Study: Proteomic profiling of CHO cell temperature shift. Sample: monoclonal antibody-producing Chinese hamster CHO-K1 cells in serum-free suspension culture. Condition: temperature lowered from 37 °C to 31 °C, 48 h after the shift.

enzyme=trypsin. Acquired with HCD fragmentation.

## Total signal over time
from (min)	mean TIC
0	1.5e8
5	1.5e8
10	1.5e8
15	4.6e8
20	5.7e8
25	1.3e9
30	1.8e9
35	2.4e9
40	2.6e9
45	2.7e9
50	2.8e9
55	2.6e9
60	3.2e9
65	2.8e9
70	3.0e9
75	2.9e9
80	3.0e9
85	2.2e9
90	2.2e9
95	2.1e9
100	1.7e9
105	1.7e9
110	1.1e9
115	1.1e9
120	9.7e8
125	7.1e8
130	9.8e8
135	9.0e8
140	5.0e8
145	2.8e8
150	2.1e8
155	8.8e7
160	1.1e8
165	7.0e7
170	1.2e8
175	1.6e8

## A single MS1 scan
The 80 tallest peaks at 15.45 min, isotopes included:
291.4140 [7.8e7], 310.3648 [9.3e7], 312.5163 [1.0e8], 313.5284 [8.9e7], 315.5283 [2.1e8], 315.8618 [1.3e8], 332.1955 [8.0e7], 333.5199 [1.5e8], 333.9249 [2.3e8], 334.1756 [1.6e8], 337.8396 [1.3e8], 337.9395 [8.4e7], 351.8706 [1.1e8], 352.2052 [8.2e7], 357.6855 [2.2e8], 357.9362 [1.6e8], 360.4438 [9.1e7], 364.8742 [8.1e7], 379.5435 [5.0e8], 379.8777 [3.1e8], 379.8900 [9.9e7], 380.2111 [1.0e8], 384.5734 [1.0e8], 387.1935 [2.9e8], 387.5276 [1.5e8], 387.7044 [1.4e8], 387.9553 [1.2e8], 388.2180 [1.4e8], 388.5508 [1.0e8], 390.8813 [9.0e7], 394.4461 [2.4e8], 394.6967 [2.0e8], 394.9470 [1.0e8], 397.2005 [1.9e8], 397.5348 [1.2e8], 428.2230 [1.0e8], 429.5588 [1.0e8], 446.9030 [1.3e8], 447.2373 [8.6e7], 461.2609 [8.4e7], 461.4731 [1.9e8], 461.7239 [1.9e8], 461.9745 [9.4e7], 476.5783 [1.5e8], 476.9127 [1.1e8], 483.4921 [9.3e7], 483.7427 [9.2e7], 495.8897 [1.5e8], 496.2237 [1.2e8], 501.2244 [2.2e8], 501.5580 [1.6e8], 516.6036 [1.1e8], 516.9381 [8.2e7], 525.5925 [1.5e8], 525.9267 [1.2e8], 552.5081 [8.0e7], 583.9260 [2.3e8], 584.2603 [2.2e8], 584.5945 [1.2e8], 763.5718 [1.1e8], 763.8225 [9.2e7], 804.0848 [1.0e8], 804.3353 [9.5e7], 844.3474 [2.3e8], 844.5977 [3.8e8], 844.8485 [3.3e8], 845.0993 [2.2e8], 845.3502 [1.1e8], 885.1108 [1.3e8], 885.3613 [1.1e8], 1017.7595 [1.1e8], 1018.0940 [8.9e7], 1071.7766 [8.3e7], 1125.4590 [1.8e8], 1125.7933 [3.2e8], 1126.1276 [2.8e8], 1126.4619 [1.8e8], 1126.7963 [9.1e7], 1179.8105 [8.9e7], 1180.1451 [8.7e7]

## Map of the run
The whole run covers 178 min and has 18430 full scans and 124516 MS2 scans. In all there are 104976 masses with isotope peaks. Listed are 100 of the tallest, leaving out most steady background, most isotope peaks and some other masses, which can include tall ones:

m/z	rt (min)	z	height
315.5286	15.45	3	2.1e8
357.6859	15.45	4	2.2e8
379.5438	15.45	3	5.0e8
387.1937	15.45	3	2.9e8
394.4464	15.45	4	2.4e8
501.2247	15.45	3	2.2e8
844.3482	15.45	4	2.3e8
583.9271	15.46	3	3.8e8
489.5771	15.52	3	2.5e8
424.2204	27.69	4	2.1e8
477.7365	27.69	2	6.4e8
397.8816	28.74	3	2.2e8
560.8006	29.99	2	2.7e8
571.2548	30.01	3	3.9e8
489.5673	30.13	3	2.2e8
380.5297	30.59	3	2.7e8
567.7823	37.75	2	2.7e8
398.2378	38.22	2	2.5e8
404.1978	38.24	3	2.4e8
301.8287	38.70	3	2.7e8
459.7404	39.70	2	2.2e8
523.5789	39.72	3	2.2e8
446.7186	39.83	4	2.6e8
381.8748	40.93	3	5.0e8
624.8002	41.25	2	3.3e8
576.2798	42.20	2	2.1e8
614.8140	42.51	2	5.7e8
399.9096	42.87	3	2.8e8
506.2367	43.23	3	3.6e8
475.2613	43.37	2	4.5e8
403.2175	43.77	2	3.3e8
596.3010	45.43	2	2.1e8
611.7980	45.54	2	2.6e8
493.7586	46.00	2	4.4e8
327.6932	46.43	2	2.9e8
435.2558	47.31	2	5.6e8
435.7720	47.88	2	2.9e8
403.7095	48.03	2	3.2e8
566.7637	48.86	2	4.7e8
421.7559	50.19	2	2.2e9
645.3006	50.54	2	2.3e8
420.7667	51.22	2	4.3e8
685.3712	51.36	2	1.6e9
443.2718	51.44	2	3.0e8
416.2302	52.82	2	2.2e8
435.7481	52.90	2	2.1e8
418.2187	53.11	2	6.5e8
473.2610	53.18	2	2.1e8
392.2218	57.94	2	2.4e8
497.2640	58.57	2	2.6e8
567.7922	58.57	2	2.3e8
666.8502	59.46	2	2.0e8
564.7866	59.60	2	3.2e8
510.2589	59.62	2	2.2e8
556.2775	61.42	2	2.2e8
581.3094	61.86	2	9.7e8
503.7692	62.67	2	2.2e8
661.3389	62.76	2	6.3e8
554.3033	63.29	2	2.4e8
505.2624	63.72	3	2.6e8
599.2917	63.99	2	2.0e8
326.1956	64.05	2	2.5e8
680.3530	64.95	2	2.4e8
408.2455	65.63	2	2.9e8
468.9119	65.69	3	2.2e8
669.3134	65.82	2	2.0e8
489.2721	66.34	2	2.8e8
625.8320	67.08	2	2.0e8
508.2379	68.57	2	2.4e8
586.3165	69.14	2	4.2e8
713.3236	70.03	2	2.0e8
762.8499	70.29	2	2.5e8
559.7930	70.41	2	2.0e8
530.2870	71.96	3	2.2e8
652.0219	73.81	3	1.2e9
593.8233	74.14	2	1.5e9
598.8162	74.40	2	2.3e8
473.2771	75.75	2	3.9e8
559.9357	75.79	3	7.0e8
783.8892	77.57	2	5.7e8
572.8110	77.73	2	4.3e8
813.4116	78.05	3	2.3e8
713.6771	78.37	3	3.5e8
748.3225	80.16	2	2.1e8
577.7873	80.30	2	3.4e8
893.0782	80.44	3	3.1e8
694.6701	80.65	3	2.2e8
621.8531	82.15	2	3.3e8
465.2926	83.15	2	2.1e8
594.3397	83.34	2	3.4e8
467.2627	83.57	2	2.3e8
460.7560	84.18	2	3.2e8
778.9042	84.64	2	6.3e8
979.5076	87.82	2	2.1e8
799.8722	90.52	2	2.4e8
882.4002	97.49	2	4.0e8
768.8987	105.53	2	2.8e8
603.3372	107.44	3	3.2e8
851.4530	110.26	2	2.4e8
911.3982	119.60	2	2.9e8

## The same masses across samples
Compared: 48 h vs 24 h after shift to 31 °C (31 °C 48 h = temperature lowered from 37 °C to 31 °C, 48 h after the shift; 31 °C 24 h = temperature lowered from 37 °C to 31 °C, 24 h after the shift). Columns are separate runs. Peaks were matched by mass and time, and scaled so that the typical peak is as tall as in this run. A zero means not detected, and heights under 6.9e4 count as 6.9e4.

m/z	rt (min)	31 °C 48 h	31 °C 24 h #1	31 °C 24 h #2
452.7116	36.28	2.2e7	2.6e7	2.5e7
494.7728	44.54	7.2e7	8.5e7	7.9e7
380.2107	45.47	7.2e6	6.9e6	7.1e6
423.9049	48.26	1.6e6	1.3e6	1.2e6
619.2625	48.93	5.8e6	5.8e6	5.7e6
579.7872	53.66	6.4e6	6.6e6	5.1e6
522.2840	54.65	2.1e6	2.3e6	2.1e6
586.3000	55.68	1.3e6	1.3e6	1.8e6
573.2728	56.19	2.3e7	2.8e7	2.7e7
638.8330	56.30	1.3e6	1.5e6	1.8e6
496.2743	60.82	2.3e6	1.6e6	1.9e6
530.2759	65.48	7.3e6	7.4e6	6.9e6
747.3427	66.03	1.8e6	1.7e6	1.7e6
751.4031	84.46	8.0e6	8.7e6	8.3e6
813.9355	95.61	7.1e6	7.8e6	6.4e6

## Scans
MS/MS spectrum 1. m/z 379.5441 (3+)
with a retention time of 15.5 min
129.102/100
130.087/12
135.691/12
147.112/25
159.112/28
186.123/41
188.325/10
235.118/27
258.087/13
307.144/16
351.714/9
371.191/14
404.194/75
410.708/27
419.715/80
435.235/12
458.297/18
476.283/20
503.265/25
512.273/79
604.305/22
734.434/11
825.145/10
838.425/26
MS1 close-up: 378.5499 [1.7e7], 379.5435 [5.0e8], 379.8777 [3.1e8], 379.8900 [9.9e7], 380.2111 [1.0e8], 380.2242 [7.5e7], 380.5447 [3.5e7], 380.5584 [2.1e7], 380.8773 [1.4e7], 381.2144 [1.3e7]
Fragment annotation: 147.112 -> y1 | 307.144 -> y2 | 404.194 -> y3 | 503.265 -> y4 | 604.305 -> y5 | 371.191 -> y6++ | 838.425 -> y7 | 419.715 -> y7++ | 512.273 -> y9++ | 129.102 -> y1-H2O | 130.087 -> y1-NH3 | 410.708 -> y7-H2O++ | 186.123 -> int(GK) | 235.118 -> int(PH) | 435.235 -> int(PHTV)
Hits: {"IGKPHTVPC[Carbamidomethyl]K": 0.99}

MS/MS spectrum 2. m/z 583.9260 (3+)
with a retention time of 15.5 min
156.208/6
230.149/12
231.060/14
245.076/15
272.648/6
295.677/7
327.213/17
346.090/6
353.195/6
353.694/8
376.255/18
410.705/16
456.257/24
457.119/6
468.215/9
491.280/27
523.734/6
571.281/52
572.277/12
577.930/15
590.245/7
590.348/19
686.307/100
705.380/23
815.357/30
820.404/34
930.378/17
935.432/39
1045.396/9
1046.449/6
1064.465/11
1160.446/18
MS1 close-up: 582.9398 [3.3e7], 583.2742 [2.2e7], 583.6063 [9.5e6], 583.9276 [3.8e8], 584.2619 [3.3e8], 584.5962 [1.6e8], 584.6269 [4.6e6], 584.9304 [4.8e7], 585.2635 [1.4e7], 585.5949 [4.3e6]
Fragment annotation: 376.255 -> y3 | 491.280 -> y4 | 590.348 -> y5 | 295.677 -> y5++ | 705.380 -> y6 | 353.195 -> y6++ | 820.404 -> y7 | 410.705 -> y7++ | 935.432 -> y8 | 468.215 -> y8++ | 1064.465 -> y9 | 590.245 -> y10++ | 327.213 -> b3 | 456.257 -> b4 | 571.281 -> b5 | 686.307 -> b6 | 815.357 -> b7 | 930.378 -> b8 | 1045.396 -> b9 | 1160.446 -> b10 | 1046.449 -> y9-H2O | 523.734 -> y9-H2O++ | 577.930 -> prec-H2O+++ | 230.149 -> int(TK) | 231.060 -> int(DD) | 245.076 -> int(ED) | 346.090 -> int(DDD)
Hits: {"RVAEDDEDDDVDTKK": 0.99}

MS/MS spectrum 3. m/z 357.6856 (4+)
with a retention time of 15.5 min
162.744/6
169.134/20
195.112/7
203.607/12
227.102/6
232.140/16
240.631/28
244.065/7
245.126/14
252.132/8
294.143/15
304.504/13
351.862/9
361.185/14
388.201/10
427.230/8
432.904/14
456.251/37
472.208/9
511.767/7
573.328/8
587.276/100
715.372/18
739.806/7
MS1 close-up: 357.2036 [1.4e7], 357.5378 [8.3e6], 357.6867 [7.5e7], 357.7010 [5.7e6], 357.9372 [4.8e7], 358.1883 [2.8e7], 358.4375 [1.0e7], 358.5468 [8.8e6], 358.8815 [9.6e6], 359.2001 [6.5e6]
Fragment annotation: 232.140 -> y2 | 361.185 -> y3 | 587.276 -> y5 | 294.143 -> y5++ | 715.372 -> y6 | 456.251 -> y8++ | 304.504 -> y8+++ | 432.904 -> y11+++ | 388.201 -> b3 | 472.208 -> y4-H2O | 511.767 -> y9-H2O++ | 227.102 -> int(EP)
Hits: {"MKQEPVKPEEGR": 0.99}

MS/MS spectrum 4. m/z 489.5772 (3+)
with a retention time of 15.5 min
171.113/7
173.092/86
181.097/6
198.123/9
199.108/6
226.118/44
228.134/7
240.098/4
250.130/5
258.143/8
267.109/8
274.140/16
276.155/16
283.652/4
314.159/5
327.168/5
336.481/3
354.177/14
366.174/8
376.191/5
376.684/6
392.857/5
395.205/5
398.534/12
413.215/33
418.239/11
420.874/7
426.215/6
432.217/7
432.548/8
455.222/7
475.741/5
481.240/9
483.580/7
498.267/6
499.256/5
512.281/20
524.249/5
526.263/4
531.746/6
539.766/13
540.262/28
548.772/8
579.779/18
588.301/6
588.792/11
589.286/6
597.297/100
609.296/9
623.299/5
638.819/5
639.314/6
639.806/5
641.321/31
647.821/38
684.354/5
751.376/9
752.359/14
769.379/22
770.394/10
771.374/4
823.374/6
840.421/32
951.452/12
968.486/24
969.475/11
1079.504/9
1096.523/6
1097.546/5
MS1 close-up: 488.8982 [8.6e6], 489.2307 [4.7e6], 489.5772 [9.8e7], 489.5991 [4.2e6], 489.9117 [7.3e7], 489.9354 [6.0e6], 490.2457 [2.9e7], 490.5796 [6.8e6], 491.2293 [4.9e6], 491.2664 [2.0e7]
Fragment annotation: 276.155 -> y2 | 413.215 -> y3 | 512.281 -> y4 | 641.321 -> y5 | 769.379 -> y6 | 840.421 -> y7 | 968.486 -> y8 | 548.772 -> y9++ | 597.297 -> y10++ | 398.534 -> y10+++ | 647.821 -> y11++ | 432.217 -> y11+++ | 173.092 -> b2 | 274.140 -> b3 | 499.256 -> b5 | 258.143 -> y2-H2O | 395.205 -> y3-H2O | 751.376 -> y6-H2O | 752.359 -> y6-NH3 | 376.191 -> y6-H2O++ | 376.684 -> y6-NH3++ | 951.452 -> y8-NH3 | 475.741 -> y8-H2O++ | 1079.504 -> y9-NH3 | 539.766 -> y9-H2O++ | 540.262 -> y9-NH3++ | 638.819 -> y11-H2O++ | 639.314 -> y11-NH3++ | 481.240 -> b5-H2O | 609.296 -> b6-H2O | 483.580 -> prec-H2O+++ | 171.113 -> int(TP-CO) | 181.097 -> int(TP-H2O) | 198.123 -> int(PQ-CO) | 199.108 -> int(TP) | 226.118 -> int(PQ) | 267.109 -> int(HE) | 327.168 -> int(TPQ) | 354.177 -> int(PQQ) | 366.174 -> int(EVH) | 455.222 -> int(TPQQ) | 432.548 -> y11+++ isotope
Hits: {"TATPQQAQEVHEK": 0.99}

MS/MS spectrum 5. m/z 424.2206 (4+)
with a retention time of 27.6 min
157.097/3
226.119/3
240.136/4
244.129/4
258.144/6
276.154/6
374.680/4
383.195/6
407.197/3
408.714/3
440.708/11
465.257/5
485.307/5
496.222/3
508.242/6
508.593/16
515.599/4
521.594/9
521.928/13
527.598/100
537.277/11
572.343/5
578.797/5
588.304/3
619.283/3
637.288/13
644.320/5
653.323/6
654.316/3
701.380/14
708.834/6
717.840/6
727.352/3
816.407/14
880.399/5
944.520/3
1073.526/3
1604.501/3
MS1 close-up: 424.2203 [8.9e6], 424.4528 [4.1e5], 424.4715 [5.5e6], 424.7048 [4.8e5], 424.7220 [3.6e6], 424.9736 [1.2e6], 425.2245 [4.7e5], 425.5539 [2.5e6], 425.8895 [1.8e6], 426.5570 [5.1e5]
Fragment annotation: 276.154 -> y2 | 407.197 -> y3 | 508.242 -> y4 | 637.288 -> y5 | 383.195 -> y6++ | 880.399 -> y7 | 440.708 -> y7++ | 508.593 -> y13+++ | 527.598 -> y14+++ | 465.257 -> b9++ | 258.144 -> y2-H2O | 619.283 -> y5-H2O | 374.680 -> y6-NH3++ | 496.222 -> y8-H2O++ | 244.129 -> int(DK)
Hits: {"LGGK[Trimethyl]LSSEDKETMEK": 0.80}

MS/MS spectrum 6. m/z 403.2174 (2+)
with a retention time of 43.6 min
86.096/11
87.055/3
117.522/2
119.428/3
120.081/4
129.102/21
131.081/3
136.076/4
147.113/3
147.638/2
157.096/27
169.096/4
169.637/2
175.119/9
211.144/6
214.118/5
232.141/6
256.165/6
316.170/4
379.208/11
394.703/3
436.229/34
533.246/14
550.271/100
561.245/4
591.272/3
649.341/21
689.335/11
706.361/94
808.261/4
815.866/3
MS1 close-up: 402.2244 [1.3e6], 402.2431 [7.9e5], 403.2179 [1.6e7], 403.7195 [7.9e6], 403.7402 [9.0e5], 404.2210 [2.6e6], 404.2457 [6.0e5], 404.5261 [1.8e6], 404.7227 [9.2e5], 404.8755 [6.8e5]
Fragment annotation: 175.119 -> y1 | 232.141 -> y2 | 379.208 -> y3 | 436.229 -> y4 | 550.271 -> y5 | 649.341 -> y6 | 706.361 -> y7 | 157.096 -> b2 | 256.165 -> b3 | 533.246 -> y5-NH3 | 689.335 -> y7-NH3 | 129.102 -> a2 | 394.703 -> prec-NH3++ | 214.118 -> int(VN) | 87.055 -> Imm-N | 120.081 -> Imm-F
Hits: {"VGVNGFGR": 0.99}

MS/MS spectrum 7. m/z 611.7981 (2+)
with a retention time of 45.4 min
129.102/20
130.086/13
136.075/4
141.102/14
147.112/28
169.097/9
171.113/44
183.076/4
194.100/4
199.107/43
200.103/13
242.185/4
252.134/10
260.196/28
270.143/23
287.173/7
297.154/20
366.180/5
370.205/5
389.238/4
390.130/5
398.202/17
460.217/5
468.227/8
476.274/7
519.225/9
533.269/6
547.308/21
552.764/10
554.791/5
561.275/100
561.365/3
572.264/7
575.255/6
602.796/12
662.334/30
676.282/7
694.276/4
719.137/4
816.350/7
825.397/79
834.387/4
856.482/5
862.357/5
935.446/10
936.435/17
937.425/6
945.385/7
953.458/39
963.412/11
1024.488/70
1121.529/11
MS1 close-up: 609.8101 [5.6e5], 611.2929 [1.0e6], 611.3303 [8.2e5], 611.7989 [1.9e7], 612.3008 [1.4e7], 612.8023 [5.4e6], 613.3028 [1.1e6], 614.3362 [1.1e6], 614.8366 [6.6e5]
Fragment annotation: 147.112 -> y1 | 260.196 -> y2 | 389.238 -> y3 | 476.274 -> y4 | 547.308 -> y5 | 662.334 -> y6 | 825.397 -> y7 | 953.458 -> y8 | 1024.488 -> y9 | 1121.529 -> y10 | 199.107 -> b2 | 270.143 -> b3 | 398.202 -> b4 | 676.282 -> b6 | 963.412 -> b9 | 129.102 -> y1-H2O | 130.086 -> y1-NH3 | 242.185 -> y2-H2O | 935.446 -> y8-H2O | 936.435 -> y8-NH3 | 468.227 -> y8-H2O++ | 552.764 -> y10-NH3++ | 252.134 -> b3-H2O | 816.350 -> b8-H2O | 945.385 -> b9-H2O | 171.113 -> a2 | 370.205 -> a4 | 602.796 -> prec-H2O++ | 141.102 -> int(PA-CO) | 169.097 -> int(PA) | 200.103 -> int(AQ) | 297.154 -> int(PAQ) | 460.217 -> int(PAQY) | 136.075 -> Imm-Y
Hits: {"TPAQYDASELK": 0.99}

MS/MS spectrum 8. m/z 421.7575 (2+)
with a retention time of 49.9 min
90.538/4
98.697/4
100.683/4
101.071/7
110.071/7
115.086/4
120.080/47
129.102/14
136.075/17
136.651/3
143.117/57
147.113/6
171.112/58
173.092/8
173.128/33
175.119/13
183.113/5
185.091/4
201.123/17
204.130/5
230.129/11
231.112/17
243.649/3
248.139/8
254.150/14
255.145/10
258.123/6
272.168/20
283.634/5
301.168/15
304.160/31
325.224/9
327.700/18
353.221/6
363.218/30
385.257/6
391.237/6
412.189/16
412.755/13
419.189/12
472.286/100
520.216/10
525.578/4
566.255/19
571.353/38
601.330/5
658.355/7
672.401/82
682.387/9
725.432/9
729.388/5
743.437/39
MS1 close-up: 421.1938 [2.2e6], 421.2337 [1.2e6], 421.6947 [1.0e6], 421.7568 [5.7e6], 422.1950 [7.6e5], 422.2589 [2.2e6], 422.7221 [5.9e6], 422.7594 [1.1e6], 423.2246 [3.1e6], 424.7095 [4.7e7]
Fragment annotation: 175.119 -> y1 | 272.168 -> y2 | 385.257 -> y3 | 472.286 -> y4 | 672.401 -> y6 | 743.437 -> y7 | 171.112 -> b2 | 255.145 -> y2-NH3 | 327.700 -> y6-H2O++ | 725.432 -> y7-H2O | 363.218 -> y7-H2O++ | 254.150 -> b3-H2O | 353.221 -> b4-H2O | 143.117 -> a2 | 412.755 -> prec-H2O++ | 173.092 -> int(AT) | 173.128 -> int(TV-CO) | 183.113 -> int(TV-H2O) | 201.123 -> int(TV)
Hits: {"VATVSLPR": 0.99}

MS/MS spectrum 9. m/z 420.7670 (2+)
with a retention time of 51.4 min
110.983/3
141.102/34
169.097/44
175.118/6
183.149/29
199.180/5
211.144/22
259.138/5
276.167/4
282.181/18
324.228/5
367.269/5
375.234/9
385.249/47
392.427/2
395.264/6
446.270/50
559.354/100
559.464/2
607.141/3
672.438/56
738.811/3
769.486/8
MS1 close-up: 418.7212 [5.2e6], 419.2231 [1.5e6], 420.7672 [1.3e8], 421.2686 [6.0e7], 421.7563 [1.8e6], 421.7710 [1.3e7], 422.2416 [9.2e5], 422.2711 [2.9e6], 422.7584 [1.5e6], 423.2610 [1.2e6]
Fragment annotation: 175.118 -> y1 | 276.167 -> y2 | 375.234 -> y3 | 446.270 -> y4 | 559.354 -> y5 | 672.438 -> y6 | 769.486 -> y7 | 385.249 -> y7++ | 169.097 -> b2 | 282.181 -> b3 | 395.264 -> b4 | 259.138 -> y2-NH3 | 141.102 -> a2 | 367.269 -> a4 | 183.149 -> int(PI-CO) | 211.144 -> int(PI) | 324.228 -> int(PII)
Hits: {"APIIAVTR": 0.99}

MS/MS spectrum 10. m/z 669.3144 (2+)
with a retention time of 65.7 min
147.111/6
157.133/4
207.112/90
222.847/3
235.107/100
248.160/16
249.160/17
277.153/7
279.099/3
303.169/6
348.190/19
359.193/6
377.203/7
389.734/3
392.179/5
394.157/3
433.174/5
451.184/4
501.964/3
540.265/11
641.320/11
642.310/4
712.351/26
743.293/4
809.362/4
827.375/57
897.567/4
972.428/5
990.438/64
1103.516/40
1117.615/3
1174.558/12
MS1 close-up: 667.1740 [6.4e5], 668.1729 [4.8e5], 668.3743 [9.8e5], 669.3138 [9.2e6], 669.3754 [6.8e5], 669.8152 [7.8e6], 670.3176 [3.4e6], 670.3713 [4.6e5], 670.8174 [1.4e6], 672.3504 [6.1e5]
Fragment annotation: 147.111 -> y1 | 248.160 -> y2 | 377.203 -> y3 | 540.265 -> y4 | 712.351 -> y6 | 827.375 -> y7 | 990.438 -> y8 | 1103.516 -> y9 | 1174.558 -> y10 | 235.107 -> b2 | 348.190 -> b3 | 359.193 -> y3-H2O | 809.362 -> y7-H2O | 972.428 -> y8-H2O | 207.112 -> a2 | 249.160 -> int(LY-CO) | 277.153 -> int(LY) | 279.099 -> int(YD) | 392.179 -> int(LYD) | 394.157 -> int(TYE) | 451.184 -> int(YDAT)
Hits: {"YALYDATYETK": 0.99}

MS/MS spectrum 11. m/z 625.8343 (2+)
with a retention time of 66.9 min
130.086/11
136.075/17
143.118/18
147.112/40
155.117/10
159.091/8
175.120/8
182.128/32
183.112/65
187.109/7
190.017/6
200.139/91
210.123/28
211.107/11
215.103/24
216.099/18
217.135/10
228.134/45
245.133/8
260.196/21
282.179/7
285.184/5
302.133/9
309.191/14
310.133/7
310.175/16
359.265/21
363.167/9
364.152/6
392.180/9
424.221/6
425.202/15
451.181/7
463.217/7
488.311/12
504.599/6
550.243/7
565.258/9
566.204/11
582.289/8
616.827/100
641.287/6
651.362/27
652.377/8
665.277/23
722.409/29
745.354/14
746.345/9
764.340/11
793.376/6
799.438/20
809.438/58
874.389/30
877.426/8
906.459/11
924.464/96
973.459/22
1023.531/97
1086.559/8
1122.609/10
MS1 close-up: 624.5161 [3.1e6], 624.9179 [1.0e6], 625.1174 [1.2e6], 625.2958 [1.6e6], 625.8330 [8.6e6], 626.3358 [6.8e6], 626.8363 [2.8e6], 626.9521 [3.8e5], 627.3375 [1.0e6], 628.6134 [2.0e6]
Fragment annotation: 147.112 -> y1 | 260.196 -> y2 | 359.265 -> y3 | 488.311 -> y4 | 651.362 -> y5 | 722.409 -> y6 | 809.438 -> y7 | 924.464 -> y8 | 1023.531 -> y9 | 1122.609 -> y10 | 228.134 -> b2 | 130.086 -> y1-NH3 | 906.459 -> y8-H2O | 210.123 -> b2-H2O | 211.107 -> b2-NH3 | 309.191 -> b3-H2O | 310.175 -> b3-NH3 | 424.221 -> b4-H2O | 425.202 -> b4-NH3 | 582.289 -> b6-H2O | 745.354 -> b7-H2O | 746.345 -> b7-NH3 | 874.389 -> b8-H2O | 973.459 -> b9-H2O | 1086.559 -> b10-H2O | 200.139 -> a2 | 616.827 -> prec-H2O++ | 187.109 -> int(VD-CO) | 215.103 -> int(VD) | 302.133 -> int(VDS) | 364.152 -> int(AYE) | 392.180 -> int(YEV) | 451.181 -> int(SAYE) | 463.217 -> int(AYEV) | 136.075 -> Imm-Y
Hits: {"QVVDSAYEVIK": 0.99}

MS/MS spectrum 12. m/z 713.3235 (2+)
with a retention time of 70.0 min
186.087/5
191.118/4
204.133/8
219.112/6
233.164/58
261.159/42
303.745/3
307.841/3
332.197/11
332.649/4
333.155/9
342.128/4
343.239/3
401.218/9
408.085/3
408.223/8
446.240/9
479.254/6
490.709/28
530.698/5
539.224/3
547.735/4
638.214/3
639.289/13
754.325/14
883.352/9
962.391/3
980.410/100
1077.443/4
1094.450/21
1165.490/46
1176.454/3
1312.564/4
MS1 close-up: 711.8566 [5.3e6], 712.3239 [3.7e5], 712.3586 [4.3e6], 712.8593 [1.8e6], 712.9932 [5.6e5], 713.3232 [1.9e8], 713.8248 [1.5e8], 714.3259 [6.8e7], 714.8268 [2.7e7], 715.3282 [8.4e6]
Fragment annotation: 204.133 -> y2 | 408.223 -> y4 | 479.254 -> y5 | 639.289 -> y6 | 754.325 -> y7 | 883.352 -> y8 | 980.410 -> y9 | 490.709 -> y9++ | 1094.450 -> y10 | 547.735 -> y10++ | 1165.490 -> y11 | 1312.564 -> y12 | 261.159 -> b2 | 332.197 -> b3 | 446.240 -> b4 | 962.391 -> y9-H2O | 1077.443 -> y10-NH3 | 539.224 -> y10-NH3++ | 233.164 -> a2 | 186.087 -> int(AN) | 191.118 -> int(FA-CO) | 219.112 -> int(FA) | 333.155 -> int(FAN) | 342.128 -> int(PED)
Hits: {"IFANPEDC[Carbamidomethyl]AGFGK": 0.99}

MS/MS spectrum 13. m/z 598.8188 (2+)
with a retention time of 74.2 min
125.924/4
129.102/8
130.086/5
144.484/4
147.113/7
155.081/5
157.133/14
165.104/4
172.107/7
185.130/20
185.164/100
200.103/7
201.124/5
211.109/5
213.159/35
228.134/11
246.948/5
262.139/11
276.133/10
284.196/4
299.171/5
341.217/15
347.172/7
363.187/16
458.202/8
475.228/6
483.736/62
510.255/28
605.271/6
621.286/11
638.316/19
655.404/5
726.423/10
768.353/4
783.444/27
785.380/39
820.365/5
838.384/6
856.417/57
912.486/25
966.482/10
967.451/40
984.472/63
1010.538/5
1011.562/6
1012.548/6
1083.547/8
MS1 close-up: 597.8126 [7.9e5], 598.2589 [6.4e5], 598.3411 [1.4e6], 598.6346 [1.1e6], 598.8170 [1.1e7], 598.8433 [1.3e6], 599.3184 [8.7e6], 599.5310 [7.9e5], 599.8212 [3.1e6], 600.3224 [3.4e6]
Fragment annotation: 147.113 -> y1 | 262.139 -> y2 | 363.187 -> y3 | 510.255 -> y4 | 638.316 -> y5 | 785.380 -> y6 | 856.417 -> y7 | 984.472 -> y8 | 1083.547 -> y9 | 213.159 -> b2 | 341.217 -> b3 | 129.102 -> y1-H2O | 130.086 -> y1-NH3 | 621.286 -> y5-NH3 | 768.353 -> y6-NH3 | 967.451 -> y8-NH3 | 483.736 -> y8-H2O++ | 185.164 -> a2 | 172.107 -> int(QA-CO) | 200.103 -> int(QA) | 228.134 -> int(VQ) | 276.133 -> int(FQ) | 299.171 -> int(VQA) | 347.172 -> int(QAF) | 475.228 -> int(QAFQ)
Hits: {"LVQAFQFTDK": 0.99}

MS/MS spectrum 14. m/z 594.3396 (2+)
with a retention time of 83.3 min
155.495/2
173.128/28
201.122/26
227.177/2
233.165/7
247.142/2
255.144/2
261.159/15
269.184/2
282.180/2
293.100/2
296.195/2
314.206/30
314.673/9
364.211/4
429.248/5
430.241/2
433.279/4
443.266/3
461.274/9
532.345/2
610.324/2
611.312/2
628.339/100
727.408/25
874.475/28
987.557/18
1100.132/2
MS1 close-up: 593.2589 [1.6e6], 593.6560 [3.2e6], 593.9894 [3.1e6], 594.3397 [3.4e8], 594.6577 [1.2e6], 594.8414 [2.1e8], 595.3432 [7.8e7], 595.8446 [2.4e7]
Fragment annotation: 430.241 -> y4 | 628.339 -> y6 | 314.673 -> y6++ | 727.408 -> y7 | 364.211 -> y7++ | 874.475 -> y8 | 987.557 -> y9 | 201.122 -> b2 | 314.206 -> b3 | 461.274 -> b4 | 255.144 -> y2-NH3 | 610.324 -> y6-H2O | 611.312 -> y6-NH3 | 296.195 -> b3-H2O | 443.266 -> b4-H2O | 173.128 -> a2 | 433.279 -> a4 | 227.177 -> int(IL) | 233.165 -> int(LF-CO) | 247.142 -> int(FV) | 261.159 -> int(LF)
Hits: {"SILFVPTSAPR": 0.99}

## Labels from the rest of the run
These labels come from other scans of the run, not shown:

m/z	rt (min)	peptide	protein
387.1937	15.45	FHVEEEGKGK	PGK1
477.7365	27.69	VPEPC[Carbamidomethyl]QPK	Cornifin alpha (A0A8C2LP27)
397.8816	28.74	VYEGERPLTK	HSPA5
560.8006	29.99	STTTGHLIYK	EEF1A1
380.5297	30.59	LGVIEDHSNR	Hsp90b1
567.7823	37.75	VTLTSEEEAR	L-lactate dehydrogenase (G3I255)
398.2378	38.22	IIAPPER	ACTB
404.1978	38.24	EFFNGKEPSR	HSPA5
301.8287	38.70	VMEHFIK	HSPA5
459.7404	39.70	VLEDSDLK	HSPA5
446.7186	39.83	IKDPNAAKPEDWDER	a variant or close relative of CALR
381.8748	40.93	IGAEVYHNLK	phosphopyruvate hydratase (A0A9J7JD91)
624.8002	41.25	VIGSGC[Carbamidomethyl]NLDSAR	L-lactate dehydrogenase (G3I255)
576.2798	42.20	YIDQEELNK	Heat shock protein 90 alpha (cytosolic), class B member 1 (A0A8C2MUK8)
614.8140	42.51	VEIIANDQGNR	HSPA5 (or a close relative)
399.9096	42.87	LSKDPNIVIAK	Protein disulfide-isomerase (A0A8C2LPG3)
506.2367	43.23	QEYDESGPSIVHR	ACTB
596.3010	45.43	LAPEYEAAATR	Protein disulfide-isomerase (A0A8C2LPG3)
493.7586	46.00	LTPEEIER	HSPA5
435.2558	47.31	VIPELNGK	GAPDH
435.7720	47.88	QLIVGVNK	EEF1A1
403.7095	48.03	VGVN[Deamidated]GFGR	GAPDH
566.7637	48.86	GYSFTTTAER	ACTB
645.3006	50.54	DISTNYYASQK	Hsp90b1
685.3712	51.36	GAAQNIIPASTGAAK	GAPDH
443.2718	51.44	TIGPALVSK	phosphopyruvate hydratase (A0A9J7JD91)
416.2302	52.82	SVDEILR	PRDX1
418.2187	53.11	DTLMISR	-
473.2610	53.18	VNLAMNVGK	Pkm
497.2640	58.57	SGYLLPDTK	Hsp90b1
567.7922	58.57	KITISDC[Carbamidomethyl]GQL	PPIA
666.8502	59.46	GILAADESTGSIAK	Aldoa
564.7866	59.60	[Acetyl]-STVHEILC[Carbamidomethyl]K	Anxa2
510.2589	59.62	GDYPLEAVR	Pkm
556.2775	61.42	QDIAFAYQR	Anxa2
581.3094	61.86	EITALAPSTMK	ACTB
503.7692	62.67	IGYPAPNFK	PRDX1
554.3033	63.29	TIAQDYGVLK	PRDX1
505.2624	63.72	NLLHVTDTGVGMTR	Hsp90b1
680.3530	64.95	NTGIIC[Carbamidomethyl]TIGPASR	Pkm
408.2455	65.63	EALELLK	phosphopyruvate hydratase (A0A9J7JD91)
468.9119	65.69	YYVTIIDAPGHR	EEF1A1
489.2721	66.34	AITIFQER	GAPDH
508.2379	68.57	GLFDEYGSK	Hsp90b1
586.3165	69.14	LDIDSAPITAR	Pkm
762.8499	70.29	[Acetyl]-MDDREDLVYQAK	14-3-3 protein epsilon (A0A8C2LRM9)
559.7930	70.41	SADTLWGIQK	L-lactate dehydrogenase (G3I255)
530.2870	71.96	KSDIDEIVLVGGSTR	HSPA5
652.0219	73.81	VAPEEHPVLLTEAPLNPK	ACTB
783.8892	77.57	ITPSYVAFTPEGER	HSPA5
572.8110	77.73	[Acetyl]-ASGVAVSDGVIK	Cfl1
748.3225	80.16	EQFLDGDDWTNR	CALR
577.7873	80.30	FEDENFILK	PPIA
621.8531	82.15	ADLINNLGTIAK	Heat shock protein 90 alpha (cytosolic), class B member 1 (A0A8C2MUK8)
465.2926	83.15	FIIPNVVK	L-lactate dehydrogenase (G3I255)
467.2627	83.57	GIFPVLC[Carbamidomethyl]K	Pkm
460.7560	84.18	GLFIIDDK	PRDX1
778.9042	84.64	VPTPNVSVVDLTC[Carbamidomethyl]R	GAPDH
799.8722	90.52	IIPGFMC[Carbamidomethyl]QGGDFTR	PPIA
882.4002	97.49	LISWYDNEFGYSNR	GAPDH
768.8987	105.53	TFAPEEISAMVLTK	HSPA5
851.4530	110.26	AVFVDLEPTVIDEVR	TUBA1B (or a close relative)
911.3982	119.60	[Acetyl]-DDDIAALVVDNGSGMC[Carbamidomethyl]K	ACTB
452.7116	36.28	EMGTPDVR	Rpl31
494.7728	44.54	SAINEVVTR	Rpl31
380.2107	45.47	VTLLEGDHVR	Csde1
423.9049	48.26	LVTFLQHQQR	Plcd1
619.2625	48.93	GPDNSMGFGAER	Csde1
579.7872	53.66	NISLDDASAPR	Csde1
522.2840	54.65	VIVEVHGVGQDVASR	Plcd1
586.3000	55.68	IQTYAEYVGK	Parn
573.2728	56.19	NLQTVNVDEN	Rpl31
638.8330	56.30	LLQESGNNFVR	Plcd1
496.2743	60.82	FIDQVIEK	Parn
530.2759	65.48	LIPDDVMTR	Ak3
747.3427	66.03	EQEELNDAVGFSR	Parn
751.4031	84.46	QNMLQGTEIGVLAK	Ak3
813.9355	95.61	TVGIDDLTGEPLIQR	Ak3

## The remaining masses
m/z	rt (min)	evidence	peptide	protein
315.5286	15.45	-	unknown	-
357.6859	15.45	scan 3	MKQEPVKPEEGR	Transforming protein RhoA-like protein (A0A061I739)
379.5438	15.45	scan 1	IGKPHTVPC[Carbamidomethyl]K	RPS2
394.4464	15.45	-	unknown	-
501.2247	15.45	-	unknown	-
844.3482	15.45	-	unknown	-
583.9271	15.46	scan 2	RVAEDDEDDDVDTKK	Ptma
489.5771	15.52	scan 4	TATPQQAQEVHEK	Triosephosphate isomerase (A0A8C2N272)
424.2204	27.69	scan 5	LGGK[Trimethyl]LSSEDKETMEK (uncertain)	HSPA5, if the peptide is right
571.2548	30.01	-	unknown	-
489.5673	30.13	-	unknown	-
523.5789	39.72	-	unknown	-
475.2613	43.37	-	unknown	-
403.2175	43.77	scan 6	VGVNGFGR	GAPDH
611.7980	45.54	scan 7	TPAQYDASELK	Anxa2
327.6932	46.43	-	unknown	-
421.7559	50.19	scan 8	VATVSLPR	Trypsin (P00761) of Sus scrofa, a contaminant
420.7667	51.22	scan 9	APIIAVTR	Pkm
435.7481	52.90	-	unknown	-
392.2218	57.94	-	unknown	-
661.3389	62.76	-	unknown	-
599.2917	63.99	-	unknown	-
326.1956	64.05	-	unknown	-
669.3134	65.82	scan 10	YALYDATYETK	Cfl1
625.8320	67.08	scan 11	QVVDSAYEVIK	L-lactate dehydrogenase (G3I255)
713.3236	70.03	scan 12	IFANPEDC[Carbamidomethyl]AGFGK	Microsomal glutathione S-transferase 1 (A0A061HWY0)
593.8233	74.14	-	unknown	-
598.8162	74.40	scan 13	LVQAFQFTDK	PRDX1
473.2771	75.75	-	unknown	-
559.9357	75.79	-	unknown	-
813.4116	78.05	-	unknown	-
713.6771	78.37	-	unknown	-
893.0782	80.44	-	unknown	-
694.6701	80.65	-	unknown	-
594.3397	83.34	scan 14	SILFVPTSAPR	Hsp90b1
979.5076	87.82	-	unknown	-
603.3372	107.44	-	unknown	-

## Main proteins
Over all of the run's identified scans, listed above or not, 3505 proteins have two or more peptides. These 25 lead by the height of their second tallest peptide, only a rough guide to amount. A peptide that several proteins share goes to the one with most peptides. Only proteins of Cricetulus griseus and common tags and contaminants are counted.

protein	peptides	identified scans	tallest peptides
Actin, cytoplasmic 1 (ACTB, P48975)	113	495	1.2e9 9.7e8 6.5e8
Glyceraldehyde-3-phosphate dehydrogenase (GAPDH, P17244)	115	724	1.6e9 9.2e8 8.8e8
Endoplasmic reticulum chaperone BiP (HSPA5, G3I8R9)	85	474	6.8e8 6.7e8 6.6e8
Elongation factor 1-alpha 1 (EEF1A1, P62629)	82	495	1.2e9 6.0e8 2.9e8
Pyruvate kinase (Pkm, A0A9J7K853)	74	394	4.3e8 4.2e8 3.7e8
Endoplasmin (Hsp90b1, G3HQM6)	123	751	4.5e8 3.4e8 2.8e8
Peroxiredoxin-1 (PRDX1, Q9JKY1)	24	69	4.4e8 3.2e8 2.4e8
phosphopyruvate hydratase (LOC113830659, A0A9J7JD91)	67	372	5.0e8 3.0e8 2.9e8
Annexin (Anxa2, A0A8C2QG32)	65	179	3.2e8 2.8e8 2.6e8
L-lactate dehydrogenase (I79_017480, G3I255)	52	119	3.3e8 2.7e8 2.1e8
Peptidyl-prolyl cis-trans isomerase A (PPIA, P14851)	27	111	3.4e8 2.7e8 2.4e8
14-3-3 protein epsilon (LOC100753603, A0A8C2LRM9)	42	188	2.8e8 2.5e8 1.9e8
Tubulin alpha-1B chain (TUBA1B, P68361)	63	198	2.4e8 2.4e8 2.0e8
Heat shock protein 90 alpha (cytosolic), class B member 1 (LOC100754792, A0A8C2MUK8)	81	251	3.3e8 2.1e8 2.1e8
Protein disulfide-isomerase (A0A8C2LPG3)	82	182	2.8e8 2.1e8 1.7e8
Calreticulin (CALR, Q8K3H7)	52	175	2.6e8 2.1e8 1.7e8
Cofilin 1, non-muscle (Cfl1, G3IDM2)	27	139	4.3e8 2.0e8 9.3e7
Heat shock cognate 71 kDa protein (HSPA8, P19378)	55	194	2.0e8 1.9e8 1.6e8
Tubulin beta-5 chain (TUBB5, P69893)	99	309	1.8e8 1.7e8 1.7e8
Annexin (Anxa1, G3I5L3)	51	152	2.1e8 1.7e8 1.5e8
Phosphoglycerate kinase 1 (PGK1, P50310)	47	135	2.9e8 1.7e8 1.4e8
Fructose-bisphosphate aldolase (Aldoa, A0A061IB69)	56	134	2.0e8 1.6e8 1.3e8
60 kDa heat shock protein, mitochondrial (HSPD1, P18687)	68	309	1.8e8 1.5e8 1.4e8
Nucleolin (Ncl, A0A8C2QPD9)	50	137	1.8e8 1.5e8 1.4e8
Elongation factor 2 (EEF2, P09445)	103	280	1.4e8 1.4e8 9.8e7

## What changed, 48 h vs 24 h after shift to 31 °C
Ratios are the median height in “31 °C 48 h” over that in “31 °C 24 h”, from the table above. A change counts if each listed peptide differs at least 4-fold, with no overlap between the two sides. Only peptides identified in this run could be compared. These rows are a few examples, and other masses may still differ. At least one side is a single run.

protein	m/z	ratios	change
Poly(A)-specific ribonuclease PARN (Parn, A0A9J7GF52)	496.2743, 747.3427, 586.3000	1.3, 1.1, 0.84	not clearly different
Cold shock domain-containing protein E1 (Csde1, A0A8C2MFU6)	380.2107, 579.7872, 619.2625	1, 1.1, 1	not clearly different
GTP:AMP phosphotransferase AK3, mitochondrial (Ak3, G3HS21)	751.4031, 530.2759, 813.9355	0.94, 1, 1	not clearly different
Phosphoinositide phospholipase C (Plcd1, G3GVA5)	522.2840, 423.9049, 638.8330	0.95, 1.3, 0.79	not clearly different
Large ribosomal subunit protein eL31 (Rpl31, G3HHK3)	494.7728, 573.2728, 452.7116	0.88, 0.84, 0.86	not clearly different